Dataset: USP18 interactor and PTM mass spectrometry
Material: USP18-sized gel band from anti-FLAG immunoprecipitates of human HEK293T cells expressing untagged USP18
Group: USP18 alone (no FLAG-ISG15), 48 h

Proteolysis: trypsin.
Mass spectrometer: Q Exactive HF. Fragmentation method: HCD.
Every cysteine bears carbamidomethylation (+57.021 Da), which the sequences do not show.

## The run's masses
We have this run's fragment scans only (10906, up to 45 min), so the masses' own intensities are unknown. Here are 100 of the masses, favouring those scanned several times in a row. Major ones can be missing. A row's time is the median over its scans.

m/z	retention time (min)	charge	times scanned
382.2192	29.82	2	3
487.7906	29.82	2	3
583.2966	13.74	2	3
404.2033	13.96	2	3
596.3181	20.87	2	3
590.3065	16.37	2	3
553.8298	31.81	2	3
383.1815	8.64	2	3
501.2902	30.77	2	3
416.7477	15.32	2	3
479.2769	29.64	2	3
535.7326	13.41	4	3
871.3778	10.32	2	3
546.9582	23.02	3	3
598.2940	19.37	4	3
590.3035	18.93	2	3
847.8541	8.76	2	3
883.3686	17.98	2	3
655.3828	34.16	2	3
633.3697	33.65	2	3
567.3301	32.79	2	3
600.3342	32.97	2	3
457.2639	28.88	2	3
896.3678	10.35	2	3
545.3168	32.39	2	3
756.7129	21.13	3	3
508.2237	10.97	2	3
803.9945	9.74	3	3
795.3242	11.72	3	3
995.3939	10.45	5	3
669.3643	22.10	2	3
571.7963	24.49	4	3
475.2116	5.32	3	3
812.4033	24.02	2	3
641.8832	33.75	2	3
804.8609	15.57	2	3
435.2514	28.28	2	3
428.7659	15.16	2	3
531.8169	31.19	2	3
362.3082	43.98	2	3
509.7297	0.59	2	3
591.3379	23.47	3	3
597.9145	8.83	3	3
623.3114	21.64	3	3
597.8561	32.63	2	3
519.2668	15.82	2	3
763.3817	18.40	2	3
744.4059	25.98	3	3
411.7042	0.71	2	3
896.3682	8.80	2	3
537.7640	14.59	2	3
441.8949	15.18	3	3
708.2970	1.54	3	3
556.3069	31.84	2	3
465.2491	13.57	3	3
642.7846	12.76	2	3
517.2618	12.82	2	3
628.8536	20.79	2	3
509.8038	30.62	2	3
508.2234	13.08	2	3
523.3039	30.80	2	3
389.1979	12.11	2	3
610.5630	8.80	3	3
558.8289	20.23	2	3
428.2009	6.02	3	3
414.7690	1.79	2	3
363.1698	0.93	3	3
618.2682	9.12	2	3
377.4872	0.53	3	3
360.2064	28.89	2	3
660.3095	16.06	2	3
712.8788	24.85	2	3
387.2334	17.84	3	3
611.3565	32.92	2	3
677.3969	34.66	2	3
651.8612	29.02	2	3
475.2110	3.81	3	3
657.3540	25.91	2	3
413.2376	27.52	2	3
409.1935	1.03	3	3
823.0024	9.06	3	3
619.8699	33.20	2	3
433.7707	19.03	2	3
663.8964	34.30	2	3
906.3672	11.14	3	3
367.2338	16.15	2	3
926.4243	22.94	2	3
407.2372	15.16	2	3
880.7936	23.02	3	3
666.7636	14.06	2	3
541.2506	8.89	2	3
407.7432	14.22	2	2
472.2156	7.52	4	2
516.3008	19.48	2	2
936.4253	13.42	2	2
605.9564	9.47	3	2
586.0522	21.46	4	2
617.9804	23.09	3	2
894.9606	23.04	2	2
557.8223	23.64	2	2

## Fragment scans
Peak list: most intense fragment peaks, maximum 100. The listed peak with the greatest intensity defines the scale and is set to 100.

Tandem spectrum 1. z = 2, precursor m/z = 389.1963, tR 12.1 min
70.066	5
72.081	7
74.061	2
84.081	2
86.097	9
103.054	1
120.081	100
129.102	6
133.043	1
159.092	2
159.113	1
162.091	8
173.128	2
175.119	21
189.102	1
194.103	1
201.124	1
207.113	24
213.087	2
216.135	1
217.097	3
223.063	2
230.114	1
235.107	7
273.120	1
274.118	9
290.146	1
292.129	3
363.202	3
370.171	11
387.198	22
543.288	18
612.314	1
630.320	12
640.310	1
Ion assignments:
m/z 175.119: y1 +R
m/z 290.146: y2 +D
m/z 387.198: y3 +P
m/z 543.288: y5 +GV
m/z 630.320: y6 +S
m/z 235.107: b2 +FS
m/z 292.129: b3 +G
m/z 273.120: y2-17
m/z 370.171: y3-17
m/z 612.314: y6-18
m/z 217.097: b2-18
m/z 274.118: b3-18
m/z 207.113: a2
m/z 213.087: int(PD)
m/z 70.066: imm(P)
m/z 72.081: imm(V)
m/z 120.081: imm(F)
Top candidate: FSGVPDR, probability 99%
Source protein: Immunoglobulin kappa variable 2D-26 (IGKV2D-26, A0A0A0MRZ7) (or a close relative)

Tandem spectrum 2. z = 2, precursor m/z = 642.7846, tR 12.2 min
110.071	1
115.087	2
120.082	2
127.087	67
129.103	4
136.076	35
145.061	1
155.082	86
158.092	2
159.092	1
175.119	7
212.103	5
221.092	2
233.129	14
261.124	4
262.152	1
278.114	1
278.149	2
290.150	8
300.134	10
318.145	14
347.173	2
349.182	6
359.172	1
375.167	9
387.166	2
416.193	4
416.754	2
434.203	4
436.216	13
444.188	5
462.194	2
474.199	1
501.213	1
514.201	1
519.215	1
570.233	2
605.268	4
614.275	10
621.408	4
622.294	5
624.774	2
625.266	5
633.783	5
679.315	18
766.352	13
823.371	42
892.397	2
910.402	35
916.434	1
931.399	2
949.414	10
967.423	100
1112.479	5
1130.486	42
Ion assignments:
m/z 175.119: y1 +R
m/z 262.152: y2 +S
m/z 349.182: y3 +S
m/z 436.216: y4 +S
m/z 622.294: y5 +W
m/z 679.315: y6 +G
m/z 766.352: y7 +S
m/z 823.371: y8 +G
m/z 910.402: y9 +S
m/z 967.423: y10 +G
m/z 1130.486: y11 +Y
m/z 614.275: y12(2+) +P
m/z 155.082: b2 +GP
m/z 318.145: b3 +Y
m/z 375.167: b4 +G
m/z 462.194: b5 +S
m/z 519.215: b6 +G
m/z 158.092: y1-17
m/z 605.268: y5-17
m/z 892.397: y9-18
m/z 949.414: y10-18
m/z 1112.479: y11-18
m/z 300.134: b3-18
m/z 444.188: b5-18
m/z 501.213: b6-18
m/z 127.087: a2
m/z 290.150: a3
m/z 347.173: a4
m/z 434.203: a5
m/z 633.783: p-18(2+)
m/z 145.061: int(GS)
m/z 221.092: int(YG)
m/z 233.129: int(PY-28)
m/z 261.124: int(PY)
m/z 136.076: imm(Y)
m/z 159.092: imm(W)
Top candidate: GPYGSGSGWSSSR, probability 99%
Source protein: Hornerin (HRNR, Q86YZ3), a common contaminant

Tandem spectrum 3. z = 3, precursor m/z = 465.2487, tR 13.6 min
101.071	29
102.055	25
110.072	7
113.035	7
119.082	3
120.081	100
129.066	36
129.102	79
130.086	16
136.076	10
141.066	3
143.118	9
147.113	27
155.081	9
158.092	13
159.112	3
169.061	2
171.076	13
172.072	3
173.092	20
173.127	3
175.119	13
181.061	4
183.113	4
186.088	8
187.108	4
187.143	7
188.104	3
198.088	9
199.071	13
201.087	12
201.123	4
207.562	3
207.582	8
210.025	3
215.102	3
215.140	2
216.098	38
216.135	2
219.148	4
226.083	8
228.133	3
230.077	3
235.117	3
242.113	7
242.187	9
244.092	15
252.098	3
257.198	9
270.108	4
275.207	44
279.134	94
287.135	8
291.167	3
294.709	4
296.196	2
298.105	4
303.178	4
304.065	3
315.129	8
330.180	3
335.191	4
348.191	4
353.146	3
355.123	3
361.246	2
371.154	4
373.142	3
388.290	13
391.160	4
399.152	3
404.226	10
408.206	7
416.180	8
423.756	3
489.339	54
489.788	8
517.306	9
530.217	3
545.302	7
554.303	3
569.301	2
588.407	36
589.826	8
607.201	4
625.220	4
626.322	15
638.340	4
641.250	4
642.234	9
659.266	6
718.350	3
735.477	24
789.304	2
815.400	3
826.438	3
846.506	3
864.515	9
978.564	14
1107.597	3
Ion assignments:
m/z 147.113: y1 +K
m/z 275.207: y2 +K
m/z 388.290: y3 +I
m/z 489.339: y4 +T
m/z 588.407: y5 +V
m/z 294.709: y5(2+)
m/z 735.477: y6 +F
m/z 864.515: y7 +E
m/z 978.564: y8 +N
m/z 489.788: y8(2+)
m/z 1107.597: y9 +E
m/z 554.303: y9(2+)
m/z 589.826: y10(2+) +A
m/z 216.098: b2 +TN
m/z 287.135: b3 +A
m/z 416.180: b4 +E
m/z 530.217: b5 +N
m/z 659.266: b6 +E
m/z 129.102: y1-18
m/z 130.086: y1-17
m/z 257.198: y2-18
m/z 846.506: y7-18
m/z 423.756: y7-18(2+)
m/z 545.302: y9-18(2+)
m/z 638.340: y11-17(2+)
m/z 198.088: b2-18
m/z 199.071: b2-17
m/z 270.108: b3-17
m/z 399.152: b4-17
m/z 641.250: b6-18
m/z 642.234: b6-17
m/z 789.304: b7-17
m/z 188.104: a2
m/z 158.092: int(NA-28)
m/z 173.092: int(AE-28)
m/z 173.127: int(VT-28)
m/z 183.113: int(VT-18)
m/z 186.088: int(NA)
m/z 187.143: int(TI-28)
m/z 201.087: int(AE)
m/z 201.123: int(VT)
m/z 215.140: int(TI)
m/z 226.083: int(EN-18)
m/z 242.187: int(IK)
m/z 244.092: int(EN)
m/z 315.129: int(NAE)
m/z 330.180: int(FVT-18)
m/z 348.191: int(FVT)
m/z 391.160: int(NEF)
m/z 102.055: imm(E)
m/z 120.081: imm(F)
Top candidate: TNAENEFVTIKK, probability 99%
Source protein: Keratin, type II cytoskeletal 1 (KRT1, P04264) (or a close relative), a common contaminant

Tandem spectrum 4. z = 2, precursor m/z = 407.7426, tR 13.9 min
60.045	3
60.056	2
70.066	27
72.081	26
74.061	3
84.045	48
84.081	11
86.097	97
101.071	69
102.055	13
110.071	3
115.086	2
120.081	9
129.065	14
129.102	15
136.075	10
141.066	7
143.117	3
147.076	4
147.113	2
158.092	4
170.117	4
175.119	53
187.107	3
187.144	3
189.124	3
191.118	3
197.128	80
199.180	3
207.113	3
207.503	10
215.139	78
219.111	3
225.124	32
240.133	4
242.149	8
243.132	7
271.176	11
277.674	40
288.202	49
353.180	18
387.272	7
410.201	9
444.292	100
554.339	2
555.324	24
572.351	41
Ion assignments:
m/z 175.119: y1 +R
m/z 288.202: y2 +L
m/z 387.272: y3 +V
m/z 444.292: y4 +G
m/z 572.351: y5 +Q
m/z 243.132: b2 +EL
m/z 158.092: y1-17
m/z 271.176: y2-17
m/z 555.324: y5-17
m/z 225.124: b2-18
m/z 353.180: b3-18
m/z 410.201: b4-18
m/z 102.055: a1
m/z 215.139: a2
m/z 242.149: int(LQ)
m/z 72.081: imm(V)
m/z 84.045: imm(E-18)
m/z 86.097: imm(L/I)
m/z 101.071: imm(Q)
Top candidate: ELQGVLR, probability 98%
Source protein: Plakophilin-1 (PKP1, Q13835) (or a close relative)

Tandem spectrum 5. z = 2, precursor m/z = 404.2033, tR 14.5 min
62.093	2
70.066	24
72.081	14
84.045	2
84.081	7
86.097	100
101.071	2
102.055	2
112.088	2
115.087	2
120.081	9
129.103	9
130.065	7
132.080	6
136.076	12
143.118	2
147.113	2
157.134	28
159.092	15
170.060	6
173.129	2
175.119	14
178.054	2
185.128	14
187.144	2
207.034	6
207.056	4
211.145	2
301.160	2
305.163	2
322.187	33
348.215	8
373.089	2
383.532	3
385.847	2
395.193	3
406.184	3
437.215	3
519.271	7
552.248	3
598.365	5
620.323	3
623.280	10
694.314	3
Ion assignments:
m/z 175.119: y1 +R
m/z 322.187: y2 +F
m/z 437.215: y3 +D
m/z 552.248: y4 +D
m/z 623.280: y5 +A
m/z 694.314: y6 +A
m/z 185.128: b2 +LA
m/z 305.163: y2-17
m/z 157.134: a2
m/z 395.193: p-18(2+)
m/z 86.097: imm(L/I)
m/z 112.088: imm(R-17)
m/z 120.081: imm(F)
Top candidate: LAADDFR, probability 99%
Source protein: Keratin, type I cytoskeletal 10 (KRT10, P13645) (or a close relative), a common contaminant

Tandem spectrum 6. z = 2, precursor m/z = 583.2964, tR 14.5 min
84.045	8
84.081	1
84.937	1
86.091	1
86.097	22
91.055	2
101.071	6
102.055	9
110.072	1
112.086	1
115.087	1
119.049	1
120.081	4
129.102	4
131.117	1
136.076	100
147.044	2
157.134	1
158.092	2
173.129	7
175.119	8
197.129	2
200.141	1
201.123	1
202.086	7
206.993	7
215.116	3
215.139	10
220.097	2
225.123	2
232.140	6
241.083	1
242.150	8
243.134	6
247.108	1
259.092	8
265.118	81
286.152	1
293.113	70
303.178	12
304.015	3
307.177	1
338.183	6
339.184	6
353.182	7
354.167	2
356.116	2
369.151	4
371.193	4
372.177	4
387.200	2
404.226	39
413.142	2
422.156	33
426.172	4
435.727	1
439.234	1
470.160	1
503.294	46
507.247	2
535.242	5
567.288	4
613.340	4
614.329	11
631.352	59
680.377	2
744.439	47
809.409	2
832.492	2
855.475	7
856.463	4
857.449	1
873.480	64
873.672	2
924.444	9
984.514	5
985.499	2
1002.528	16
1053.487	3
Ion assignments:
m/z 175.119: y1 +R
m/z 232.140: y2 +G
m/z 303.178: y3 +A
m/z 404.226: y4 +T
m/z 503.294: y5 +V
m/z 631.352: y6 +Q
m/z 744.439: y7 +L
m/z 873.480: y8 +E
m/z 1002.528: y9 +E
m/z 293.113: b2 +YE
m/z 422.156: b3 +E
m/z 535.242: b4 +L
m/z 158.092: y1-17
m/z 215.116: y2-17
m/z 286.152: y3-17
m/z 387.200: y4-17
m/z 613.340: y6-18
m/z 614.329: y6-17
m/z 307.177: y6-18(2+)
m/z 855.475: y8-18
m/z 984.514: y9-18
m/z 985.499: y9-17
m/z 265.118: a2
m/z 507.247: a4
m/z 173.129: int(VT-28)
m/z 201.123: int(VT)
m/z 215.139: int(EL-28)
m/z 225.123: int(EL-18)
m/z 241.083: int(EE-18)
m/z 242.150: int(LQ)
m/z 243.134: int(EL)
m/z 259.092: int(EE)
m/z 353.182: int(ELQ-18)
m/z 354.167: int(EEL-18)
m/z 371.193: int(ELQ)
m/z 372.177: int(EEL)
m/z 84.045: imm(E-18)
m/z 86.097: imm(L/I)
m/z 101.071: imm(Q)
m/z 102.055: imm(E)
m/z 112.086: imm(R-17)
m/z 136.076: imm(Y)
Top candidate: YEELQVTAGR, probability 99%
Source protein: Keratin, type II cytoskeletal 6C (KRT6C, P48668) (or a close relative), a common contaminant

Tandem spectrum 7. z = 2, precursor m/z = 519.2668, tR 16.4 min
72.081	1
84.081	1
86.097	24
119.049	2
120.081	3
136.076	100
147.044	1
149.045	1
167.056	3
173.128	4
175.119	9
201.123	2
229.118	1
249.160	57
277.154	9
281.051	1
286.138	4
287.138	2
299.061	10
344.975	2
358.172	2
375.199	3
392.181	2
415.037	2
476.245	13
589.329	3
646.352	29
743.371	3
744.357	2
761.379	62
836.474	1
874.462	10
Ion assignments:
m/z 175.119: y1 +R
m/z 375.199: y3 +AE
m/z 476.245: y4 +T
m/z 589.329: y5 +L
m/z 646.352: y6 +G
m/z 761.379: y7 +D
m/z 874.462: y8 +L
m/z 277.154: b2 +YL
m/z 392.181: b3 +D
m/z 287.138: y2-17
m/z 358.172: y3-17
m/z 743.371: y7-18
m/z 744.357: y7-17
m/z 249.160: a2
m/z 201.123: int(LD-28)
m/z 229.118: int(LD)
m/z 286.138: int(LDG)
m/z 86.097: imm(L/I)
m/z 136.076: imm(Y)
Top candidate: YLDGLTAER, probability 99%
Source protein: Keratin, type II cytoskeletal 2 epidermal (KRT2, P35908) (or a close relative), a common contaminant

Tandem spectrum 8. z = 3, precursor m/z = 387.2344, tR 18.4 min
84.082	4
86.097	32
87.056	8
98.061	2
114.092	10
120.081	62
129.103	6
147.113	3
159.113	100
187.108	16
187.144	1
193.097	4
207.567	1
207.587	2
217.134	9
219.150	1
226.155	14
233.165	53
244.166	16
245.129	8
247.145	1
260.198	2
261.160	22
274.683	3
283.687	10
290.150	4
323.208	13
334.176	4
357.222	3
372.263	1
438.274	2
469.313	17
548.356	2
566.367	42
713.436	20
Ion assignments:
m/z 147.113: y1 +K
m/z 244.166: y2 +P
m/z 372.263: y3 +K
m/z 469.313: y4 +P
m/z 566.367: y5 +P
m/z 283.687: y5(2+)
m/z 713.436: y6 +F
m/z 357.222: y6(2+)
m/z 187.108: b2 +SV
m/z 334.176: b3 +F
m/z 129.103: y1-18
m/z 226.155: y2-18
m/z 159.113: a2
m/z 217.134: int(FP-28)
m/z 219.150: int(VF-28)
m/z 233.165: int(FI-28)
m/z 245.129: int(FP)
m/z 247.145: int(VF)
m/z 261.160: int(FI)
m/z 323.208: int(PPK)
m/z 84.082: imm(K-17)
m/z 86.097: imm(L/I)
m/z 120.081: imm(F)
Top candidate: SVFIFPPKPK, probability 95%

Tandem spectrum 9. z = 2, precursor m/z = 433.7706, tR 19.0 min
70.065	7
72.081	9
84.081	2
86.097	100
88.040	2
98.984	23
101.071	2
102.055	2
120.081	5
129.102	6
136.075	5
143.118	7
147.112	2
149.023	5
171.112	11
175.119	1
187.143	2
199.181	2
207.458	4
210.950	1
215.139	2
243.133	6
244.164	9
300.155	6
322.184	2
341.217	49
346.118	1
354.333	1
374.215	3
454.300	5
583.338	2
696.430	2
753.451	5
Ion assignments:
m/z 147.112: y1 +K
m/z 244.164: y2 +P
m/z 341.217: y3 +P
m/z 454.300: y4 +I
m/z 583.338: y5 +E
m/z 696.430: y6 +L
m/z 753.451: y7 +G
m/z 171.112: b2 +LG
m/z 129.102: y1-18
m/z 143.118: a2
m/z 215.139: int(LE-28)
m/z 243.133: int(LE)
m/z 300.155: int(GLE)
m/z 70.065: imm(P)
m/z 84.081: imm(K-17)
m/z 86.097: imm(L/I)
m/z 102.055: imm(E)
Top candidate: LGLEIPPK, probability 99%
Source protein: Phosphatidylserine decarboxylase proenzyme, mitochondrial (PISD, Q9UG56)

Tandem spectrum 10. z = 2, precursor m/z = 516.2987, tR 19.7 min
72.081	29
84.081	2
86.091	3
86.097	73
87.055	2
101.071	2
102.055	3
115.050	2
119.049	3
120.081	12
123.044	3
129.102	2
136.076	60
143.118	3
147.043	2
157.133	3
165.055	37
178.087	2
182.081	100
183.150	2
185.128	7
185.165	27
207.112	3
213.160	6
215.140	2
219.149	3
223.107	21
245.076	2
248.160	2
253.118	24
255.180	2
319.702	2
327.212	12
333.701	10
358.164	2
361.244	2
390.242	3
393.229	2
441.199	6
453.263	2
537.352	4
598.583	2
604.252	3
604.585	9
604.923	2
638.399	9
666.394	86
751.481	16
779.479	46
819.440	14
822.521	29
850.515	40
Ion assignments:
m/z 182.081: y1 +Y
m/z 253.118: y2 +A
m/z 327.212: b3 +AVR
m/z 537.352: b5 +PL
m/z 666.394: b6 +E
m/z 333.701: b6(2+)
m/z 779.479: b7 +L
m/z 390.242: b7(2+)
m/z 850.515: b8 +A
m/z 143.118: a2
m/z 638.399: a6
m/z 751.481: a7
m/z 822.521: a8
m/z 157.133: int(LA-28)
m/z 185.128: int(LA)
m/z 72.081: imm(V)
m/z 86.097: imm(L/I)
m/z 102.055: imm(E)
m/z 136.076: imm(Y)
Top candidate: AVRPLELAY, probability 98%
Source protein: Ubl carboxyl-terminal hydrolase 18 (USP18, Q9UMW8)

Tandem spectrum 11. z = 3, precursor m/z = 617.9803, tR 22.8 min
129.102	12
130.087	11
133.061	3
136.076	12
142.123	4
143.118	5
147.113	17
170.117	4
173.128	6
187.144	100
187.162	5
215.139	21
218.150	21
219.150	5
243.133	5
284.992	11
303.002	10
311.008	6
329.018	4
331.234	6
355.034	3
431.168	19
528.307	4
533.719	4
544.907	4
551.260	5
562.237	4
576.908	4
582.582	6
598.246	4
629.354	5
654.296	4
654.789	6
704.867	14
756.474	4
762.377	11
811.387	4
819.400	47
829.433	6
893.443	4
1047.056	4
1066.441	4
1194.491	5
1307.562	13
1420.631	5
Ion assignments:
m/z 147.113: y1 +K
m/z 218.150: y2 +A
m/z 331.234: y3 +I
m/z 704.867: y11(2+)
m/z 762.377: y12(2+) +D
m/z 819.400: y13(2+) +N
m/z 215.139: b2 +TL
m/z 129.102: y1-18
m/z 130.087: y1-17
m/z 187.144: a2
m/z 136.076: imm(Y)
Top candidate: TLNDMRQEYEQLIAK, probability 90%
Source protein: Keratin, type I cytoskeletal 9 (KRT9, P35527) (or a close relative), a common contaminant

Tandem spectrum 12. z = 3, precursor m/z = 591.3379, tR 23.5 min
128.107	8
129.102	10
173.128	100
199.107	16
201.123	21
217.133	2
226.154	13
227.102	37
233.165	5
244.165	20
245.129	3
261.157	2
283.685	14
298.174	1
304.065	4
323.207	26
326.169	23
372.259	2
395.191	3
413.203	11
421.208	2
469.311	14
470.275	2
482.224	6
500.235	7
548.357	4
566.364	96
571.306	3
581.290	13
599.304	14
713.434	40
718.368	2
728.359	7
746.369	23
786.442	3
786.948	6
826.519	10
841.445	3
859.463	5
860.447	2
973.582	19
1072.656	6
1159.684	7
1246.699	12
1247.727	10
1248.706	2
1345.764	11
Relative to scan 8, the neutral mass is about 612.31 Da heavier. The peaks in common include that scan's y2, y3, y4, y5, y5(2+) and y6.
Ion assignments:
m/z 244.165: y2 +PK
m/z 372.259: y3 +K
m/z 469.311: y4 +P
m/z 566.364: y5 +P
m/z 283.685: y5(2+)
m/z 713.434: y6 +F
m/z 826.519: y7 +I
m/z 973.582: y8 +F
m/z 1072.656: y9 +V
m/z 1159.684: y10 +S
m/z 786.442: y14(2+)
m/z 201.123: b2 +TV
m/z 298.174: b3 +P
m/z 129.102: y1-18
m/z 226.154: y2-18
m/z 173.128: a2
m/z 199.107: int(PE-28)
m/z 217.133: int(FP-28)
m/z 227.102: int(PE)
m/z 233.165: int(FI-28)
m/z 245.129: int(FP)
m/z 261.157: int(FI)
m/z 323.207: int(PPK)
m/z 326.169: int(VPE)
m/z 413.203: int(PEVS)
m/z 421.208: int(SSVF)
m/z 470.275: int(FPPK)
m/z 500.235: int(PEVSS)
m/z 599.304: int(PEVSSV)
Top candidate: TVPEVSSVFIFPPKPK, probability 99%

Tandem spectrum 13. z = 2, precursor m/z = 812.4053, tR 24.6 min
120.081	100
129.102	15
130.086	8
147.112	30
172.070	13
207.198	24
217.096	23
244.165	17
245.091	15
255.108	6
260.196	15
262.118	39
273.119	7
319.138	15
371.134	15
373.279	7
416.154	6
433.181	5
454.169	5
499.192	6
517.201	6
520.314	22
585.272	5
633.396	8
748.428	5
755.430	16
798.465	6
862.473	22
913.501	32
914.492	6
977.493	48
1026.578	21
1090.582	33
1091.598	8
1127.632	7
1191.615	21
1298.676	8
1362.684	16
Ion assignments:
m/z 147.112: y1 +K
m/z 260.196: y2 +I
m/z 373.279: y3 +L
m/z 520.314: y4 +M[Oxidation]
m/z 633.396: y5 +I
m/z 748.428: y6 +D
m/z 862.473: y7 +N
m/z 977.493: y8 +D
m/z 1090.582: y9 +L
m/z 1191.615: y10 +T
m/z 1362.684: y12 +GN
m/z 262.118: b2 +FN
m/z 319.138: b3 +G
m/z 433.181: b4 +N
m/z 129.102: y1-18
m/z 130.086: y1-17
m/z 798.465: y7-64
m/z 913.501: y8-64
m/z 1026.578: y9-64
m/z 1127.632: y10-64
m/z 245.091: b2-17
m/z 416.154: b4-17
m/z 517.201: b5-17
m/z 172.070: int(NG)
m/z 255.108: int(GNT-18)
m/z 273.119: int(GNT)
m/z 120.081: imm(F)
Top candidate: FNGNTLDNDIM[Oxidation]LIK, probability 99%
Source protein: Trypsin (P00761, Sus scrofa), a common contaminant

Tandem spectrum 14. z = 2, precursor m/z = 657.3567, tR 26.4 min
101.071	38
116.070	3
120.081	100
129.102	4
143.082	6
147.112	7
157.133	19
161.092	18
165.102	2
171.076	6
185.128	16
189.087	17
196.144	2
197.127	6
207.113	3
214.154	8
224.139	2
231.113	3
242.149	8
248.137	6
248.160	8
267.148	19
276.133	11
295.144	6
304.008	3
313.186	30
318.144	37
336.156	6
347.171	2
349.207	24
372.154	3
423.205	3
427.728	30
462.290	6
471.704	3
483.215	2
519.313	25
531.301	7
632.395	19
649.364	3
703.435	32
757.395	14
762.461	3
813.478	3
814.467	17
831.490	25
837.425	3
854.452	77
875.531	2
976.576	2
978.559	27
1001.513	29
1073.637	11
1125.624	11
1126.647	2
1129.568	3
Ion assignments:
m/z 147.112: y1 +K
m/z 248.160: y2 +T
m/z 349.207: y3 +T
m/z 462.290: y4 +I
m/z 519.313: y5 +G
m/z 632.395: y6 +L
m/z 703.435: y7 +A
m/z 831.490: y8 +Q
m/z 978.559: y9 +F
m/z 1125.624: y10 +F
m/z 189.087: b2 +TS
m/z 336.156: b3 +F
m/z 483.215: b4 +F
m/z 129.102: y1-18
m/z 813.478: y8-18
m/z 814.467: y8-17
m/z 171.076: b2-18
m/z 318.144: b3-18
m/z 161.092: a2
m/z 157.133: int(AL-28)
m/z 185.128: int(AL)
m/z 242.149: int(ALG)
m/z 248.137: int(FQ-28)
m/z 267.148: int(FF-28)
m/z 276.133: int(FQ)
m/z 295.144: int(FF)
m/z 313.186: int(QAL)
m/z 347.171: int(FQA)
m/z 101.071: imm(Q)
m/z 120.081: imm(F)
Top candidate: TSFFQALGITTK, probability 99%
Source protein: Large ribosomal subunit protein uL10 (RPLP0, P05388) (or a close relative)

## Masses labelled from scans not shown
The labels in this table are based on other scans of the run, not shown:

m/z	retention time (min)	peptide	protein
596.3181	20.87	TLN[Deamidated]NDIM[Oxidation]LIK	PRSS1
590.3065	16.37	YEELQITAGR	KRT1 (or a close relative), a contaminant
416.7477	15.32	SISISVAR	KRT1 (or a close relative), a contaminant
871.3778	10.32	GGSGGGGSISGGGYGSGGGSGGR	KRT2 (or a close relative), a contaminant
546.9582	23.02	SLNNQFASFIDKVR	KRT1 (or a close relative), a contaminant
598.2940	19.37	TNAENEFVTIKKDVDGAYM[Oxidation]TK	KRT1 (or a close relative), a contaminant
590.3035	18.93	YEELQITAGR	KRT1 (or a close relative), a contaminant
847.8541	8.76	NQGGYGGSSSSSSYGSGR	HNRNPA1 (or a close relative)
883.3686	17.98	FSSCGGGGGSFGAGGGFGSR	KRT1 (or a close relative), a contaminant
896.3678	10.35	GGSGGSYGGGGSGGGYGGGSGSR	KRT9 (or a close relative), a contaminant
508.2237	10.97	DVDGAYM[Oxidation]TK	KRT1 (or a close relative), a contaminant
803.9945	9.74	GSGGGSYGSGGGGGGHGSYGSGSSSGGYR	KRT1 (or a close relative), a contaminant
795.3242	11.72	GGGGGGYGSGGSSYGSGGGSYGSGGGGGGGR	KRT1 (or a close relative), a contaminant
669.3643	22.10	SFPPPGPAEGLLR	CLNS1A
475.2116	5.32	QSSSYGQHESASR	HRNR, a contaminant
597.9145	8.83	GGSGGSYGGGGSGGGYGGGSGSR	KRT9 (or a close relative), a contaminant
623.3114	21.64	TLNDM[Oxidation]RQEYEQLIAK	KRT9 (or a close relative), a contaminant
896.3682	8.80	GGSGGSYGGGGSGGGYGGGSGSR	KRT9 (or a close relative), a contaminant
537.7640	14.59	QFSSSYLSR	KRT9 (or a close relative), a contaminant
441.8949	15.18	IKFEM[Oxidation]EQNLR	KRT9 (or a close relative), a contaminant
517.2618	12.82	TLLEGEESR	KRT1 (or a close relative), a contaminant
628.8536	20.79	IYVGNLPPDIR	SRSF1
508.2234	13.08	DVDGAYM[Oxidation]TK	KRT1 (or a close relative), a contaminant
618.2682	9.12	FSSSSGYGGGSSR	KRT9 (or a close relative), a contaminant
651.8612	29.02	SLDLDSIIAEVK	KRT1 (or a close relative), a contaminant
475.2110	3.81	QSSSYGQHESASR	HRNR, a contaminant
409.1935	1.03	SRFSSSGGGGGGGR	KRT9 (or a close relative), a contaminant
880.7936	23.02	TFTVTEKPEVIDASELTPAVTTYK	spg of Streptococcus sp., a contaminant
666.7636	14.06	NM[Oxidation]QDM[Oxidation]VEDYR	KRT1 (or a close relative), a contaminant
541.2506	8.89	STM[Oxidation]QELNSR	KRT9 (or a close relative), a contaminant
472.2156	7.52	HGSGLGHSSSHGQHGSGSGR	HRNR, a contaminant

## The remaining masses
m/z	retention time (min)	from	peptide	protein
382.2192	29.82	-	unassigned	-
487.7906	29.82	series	probably an ethoxylated polymer, in a series 44.026 Da apart in neutral mass	-
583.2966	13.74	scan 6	YEELQVTAGR	KRT6C (or a close relative), a contaminant
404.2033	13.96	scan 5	LAADDFR	KRT10 (or a close relative), a contaminant
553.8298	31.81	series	probably an ethoxylated polymer, in a series 44.026 Da apart in neutral mass	-
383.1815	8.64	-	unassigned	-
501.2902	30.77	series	probably an ethoxylated polymer, in a series 44.026 Da apart in neutral mass	-
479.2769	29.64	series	probably an ethoxylated polymer, in a series 44.026 Da apart in neutral mass	-
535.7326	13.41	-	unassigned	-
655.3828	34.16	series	probably an ethoxylated polymer, in a series 44.026 Da apart in neutral mass	-
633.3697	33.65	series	probably an ethoxylated polymer, in a series 44.026 Da apart in neutral mass	-
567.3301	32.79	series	probably an ethoxylated polymer, in a series 44.026 Da apart in neutral mass	-
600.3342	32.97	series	probably an ethoxylated polymer, in a series 44.026 Da apart in neutral mass	-
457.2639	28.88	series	probably an ethoxylated polymer, in a series 44.026 Da apart in neutral mass	-
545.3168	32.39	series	probably an ethoxylated polymer, in a series 44.026 Da apart in neutral mass	-
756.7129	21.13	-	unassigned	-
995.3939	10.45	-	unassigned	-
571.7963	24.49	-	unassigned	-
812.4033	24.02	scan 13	FNGNTLDNDIM[Oxidation]LIK	Trypsin (P00761) of Sus scrofa, a contaminant
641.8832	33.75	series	probably an ethoxylated polymer, in a series 44.026 Da apart in neutral mass	-
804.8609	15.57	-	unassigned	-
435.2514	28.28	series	probably an ethoxylated polymer, in a series 44.026 Da apart in neutral mass	-
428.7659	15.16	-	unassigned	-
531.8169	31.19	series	probably an ethoxylated polymer, in a series 44.026 Da apart in neutral mass	-
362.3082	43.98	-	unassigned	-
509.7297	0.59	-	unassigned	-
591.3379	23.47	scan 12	TVPEVSSVFIFPPKPK	-
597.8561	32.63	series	probably an ethoxylated polymer, in a series 44.026 Da apart in neutral mass	-
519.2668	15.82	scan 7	YLDGLTAER	KRT2 (or a close relative), a contaminant
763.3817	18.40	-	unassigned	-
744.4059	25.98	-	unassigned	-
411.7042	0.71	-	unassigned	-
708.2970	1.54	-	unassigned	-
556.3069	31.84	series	probably an ethoxylated polymer, in a series 44.026 Da apart in neutral mass	-
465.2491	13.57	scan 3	TNAENEFVTIKK	KRT1 (or a close relative), a contaminant
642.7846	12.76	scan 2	GPYGSGSGWSSSR	HRNR, a contaminant
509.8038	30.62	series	probably an ethoxylated polymer, in a series 44.026 Da apart in neutral mass	-
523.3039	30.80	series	probably an ethoxylated polymer, in a series 44.026 Da apart in neutral mass	-
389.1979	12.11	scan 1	FSGVPDR	IGKV2D-26 (or a close relative)
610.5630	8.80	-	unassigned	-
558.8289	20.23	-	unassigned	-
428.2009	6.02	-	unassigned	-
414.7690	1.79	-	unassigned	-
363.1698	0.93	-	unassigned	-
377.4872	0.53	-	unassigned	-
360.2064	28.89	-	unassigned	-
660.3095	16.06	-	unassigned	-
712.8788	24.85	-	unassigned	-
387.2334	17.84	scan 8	SVFIFPPKPK	-
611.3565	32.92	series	probably an ethoxylated polymer, in a series 44.026 Da apart in neutral mass	-
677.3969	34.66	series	probably an ethoxylated polymer, in a series 44.026 Da apart in neutral mass	-
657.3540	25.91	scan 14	TSFFQALGITTK	RPLP0 (or a close relative)
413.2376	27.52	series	probably an ethoxylated polymer, in a series 44.026 Da apart in neutral mass	-
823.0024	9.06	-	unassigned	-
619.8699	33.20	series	probably an ethoxylated polymer, in a series 44.026 Da apart in neutral mass	-
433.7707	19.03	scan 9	LGLEIPPK	PISD
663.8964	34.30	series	probably an ethoxylated polymer, in a series 44.026 Da apart in neutral mass	-
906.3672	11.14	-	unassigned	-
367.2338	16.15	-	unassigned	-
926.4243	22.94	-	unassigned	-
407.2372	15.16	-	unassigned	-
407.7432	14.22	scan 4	ELQGVLR	PKP1 (or a close relative)
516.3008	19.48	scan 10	AVRPLELAY	USP18
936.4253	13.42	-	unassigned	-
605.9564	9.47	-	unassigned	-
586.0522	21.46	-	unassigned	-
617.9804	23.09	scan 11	TLNDMRQEYEQLIAK	KRT9 (or a close relative), a contaminant
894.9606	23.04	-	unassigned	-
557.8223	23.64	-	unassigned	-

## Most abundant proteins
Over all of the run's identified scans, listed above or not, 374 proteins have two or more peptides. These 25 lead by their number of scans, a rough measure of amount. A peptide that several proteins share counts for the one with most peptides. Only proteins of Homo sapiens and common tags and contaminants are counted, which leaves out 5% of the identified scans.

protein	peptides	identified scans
Keratin, type II cytoskeletal 1 (KRT1, P04264), a common contaminant	102	222
Keratin, type I cytoskeletal 9 (KRT9, P35527), a common contaminant	80	216
Trypsin (P00761, Sus scrofa), a common contaminant	29	123
Keratin, type I cytoskeletal 10 (KRT10, P13645), a common contaminant	47	95
Hornerin (HRNR, Q86YZ3), a common contaminant	29	89
Desmoplakin (DSP, P15924)	80	88
Keratin, type II cytoskeletal 2 epidermal (KRT2, P35908), a common contaminant	47	61
Keratin, type I cytoskeletal 14 (KRT14, P02533), a common contaminant	36	54
Keratin, type II cytoskeletal 5 (KRT5, P13647), a common contaminant	31	47
Heterogeneous nuclear ribonucleoprotein A1 (HNRNPA1, P09651)	23	39
Replication protein A 32 kDa subunit (RPA2, P15927)	16	35
Ubl carboxyl-terminal hydrolase 18 (USP18, Q9UMW8)	24	33
Junction plakoglobin (JUP, P14923)	25	32
Desmoglein-1 (DSG1, Q02413), a common contaminant	25	31
Large ribosomal subunit protein uL18 (RPL5, P46777)	18	31
Small ribosomal subunit protein eS1 (RPS3A, P61247)	16	28
Albumin (ALB, P02768)	18	26
Small ribosomal subunit protein uS3 (RPS3, P23396)	20	24
Histone H1.3 (H1-3, P16402)	10	24
Small ribosomal subunit protein RACK1 (RACK1, P63244)	15	23
Serine/threonine-protein phosphatase PGAM5, mitochondrial (PGAM5, Q96HS1)	20	22
Keratin, type II cytoskeletal 6C (KRT6C, P48668) (or a close relative), a common contaminant	19	21
Large ribosomal subunit protein uL10 (RPLP0, P05388)	13	19
Plakophilin-1 (PKP1, Q13835)	15	18
ELAV-like protein 1 (ELAVL1, Q15717)	13	17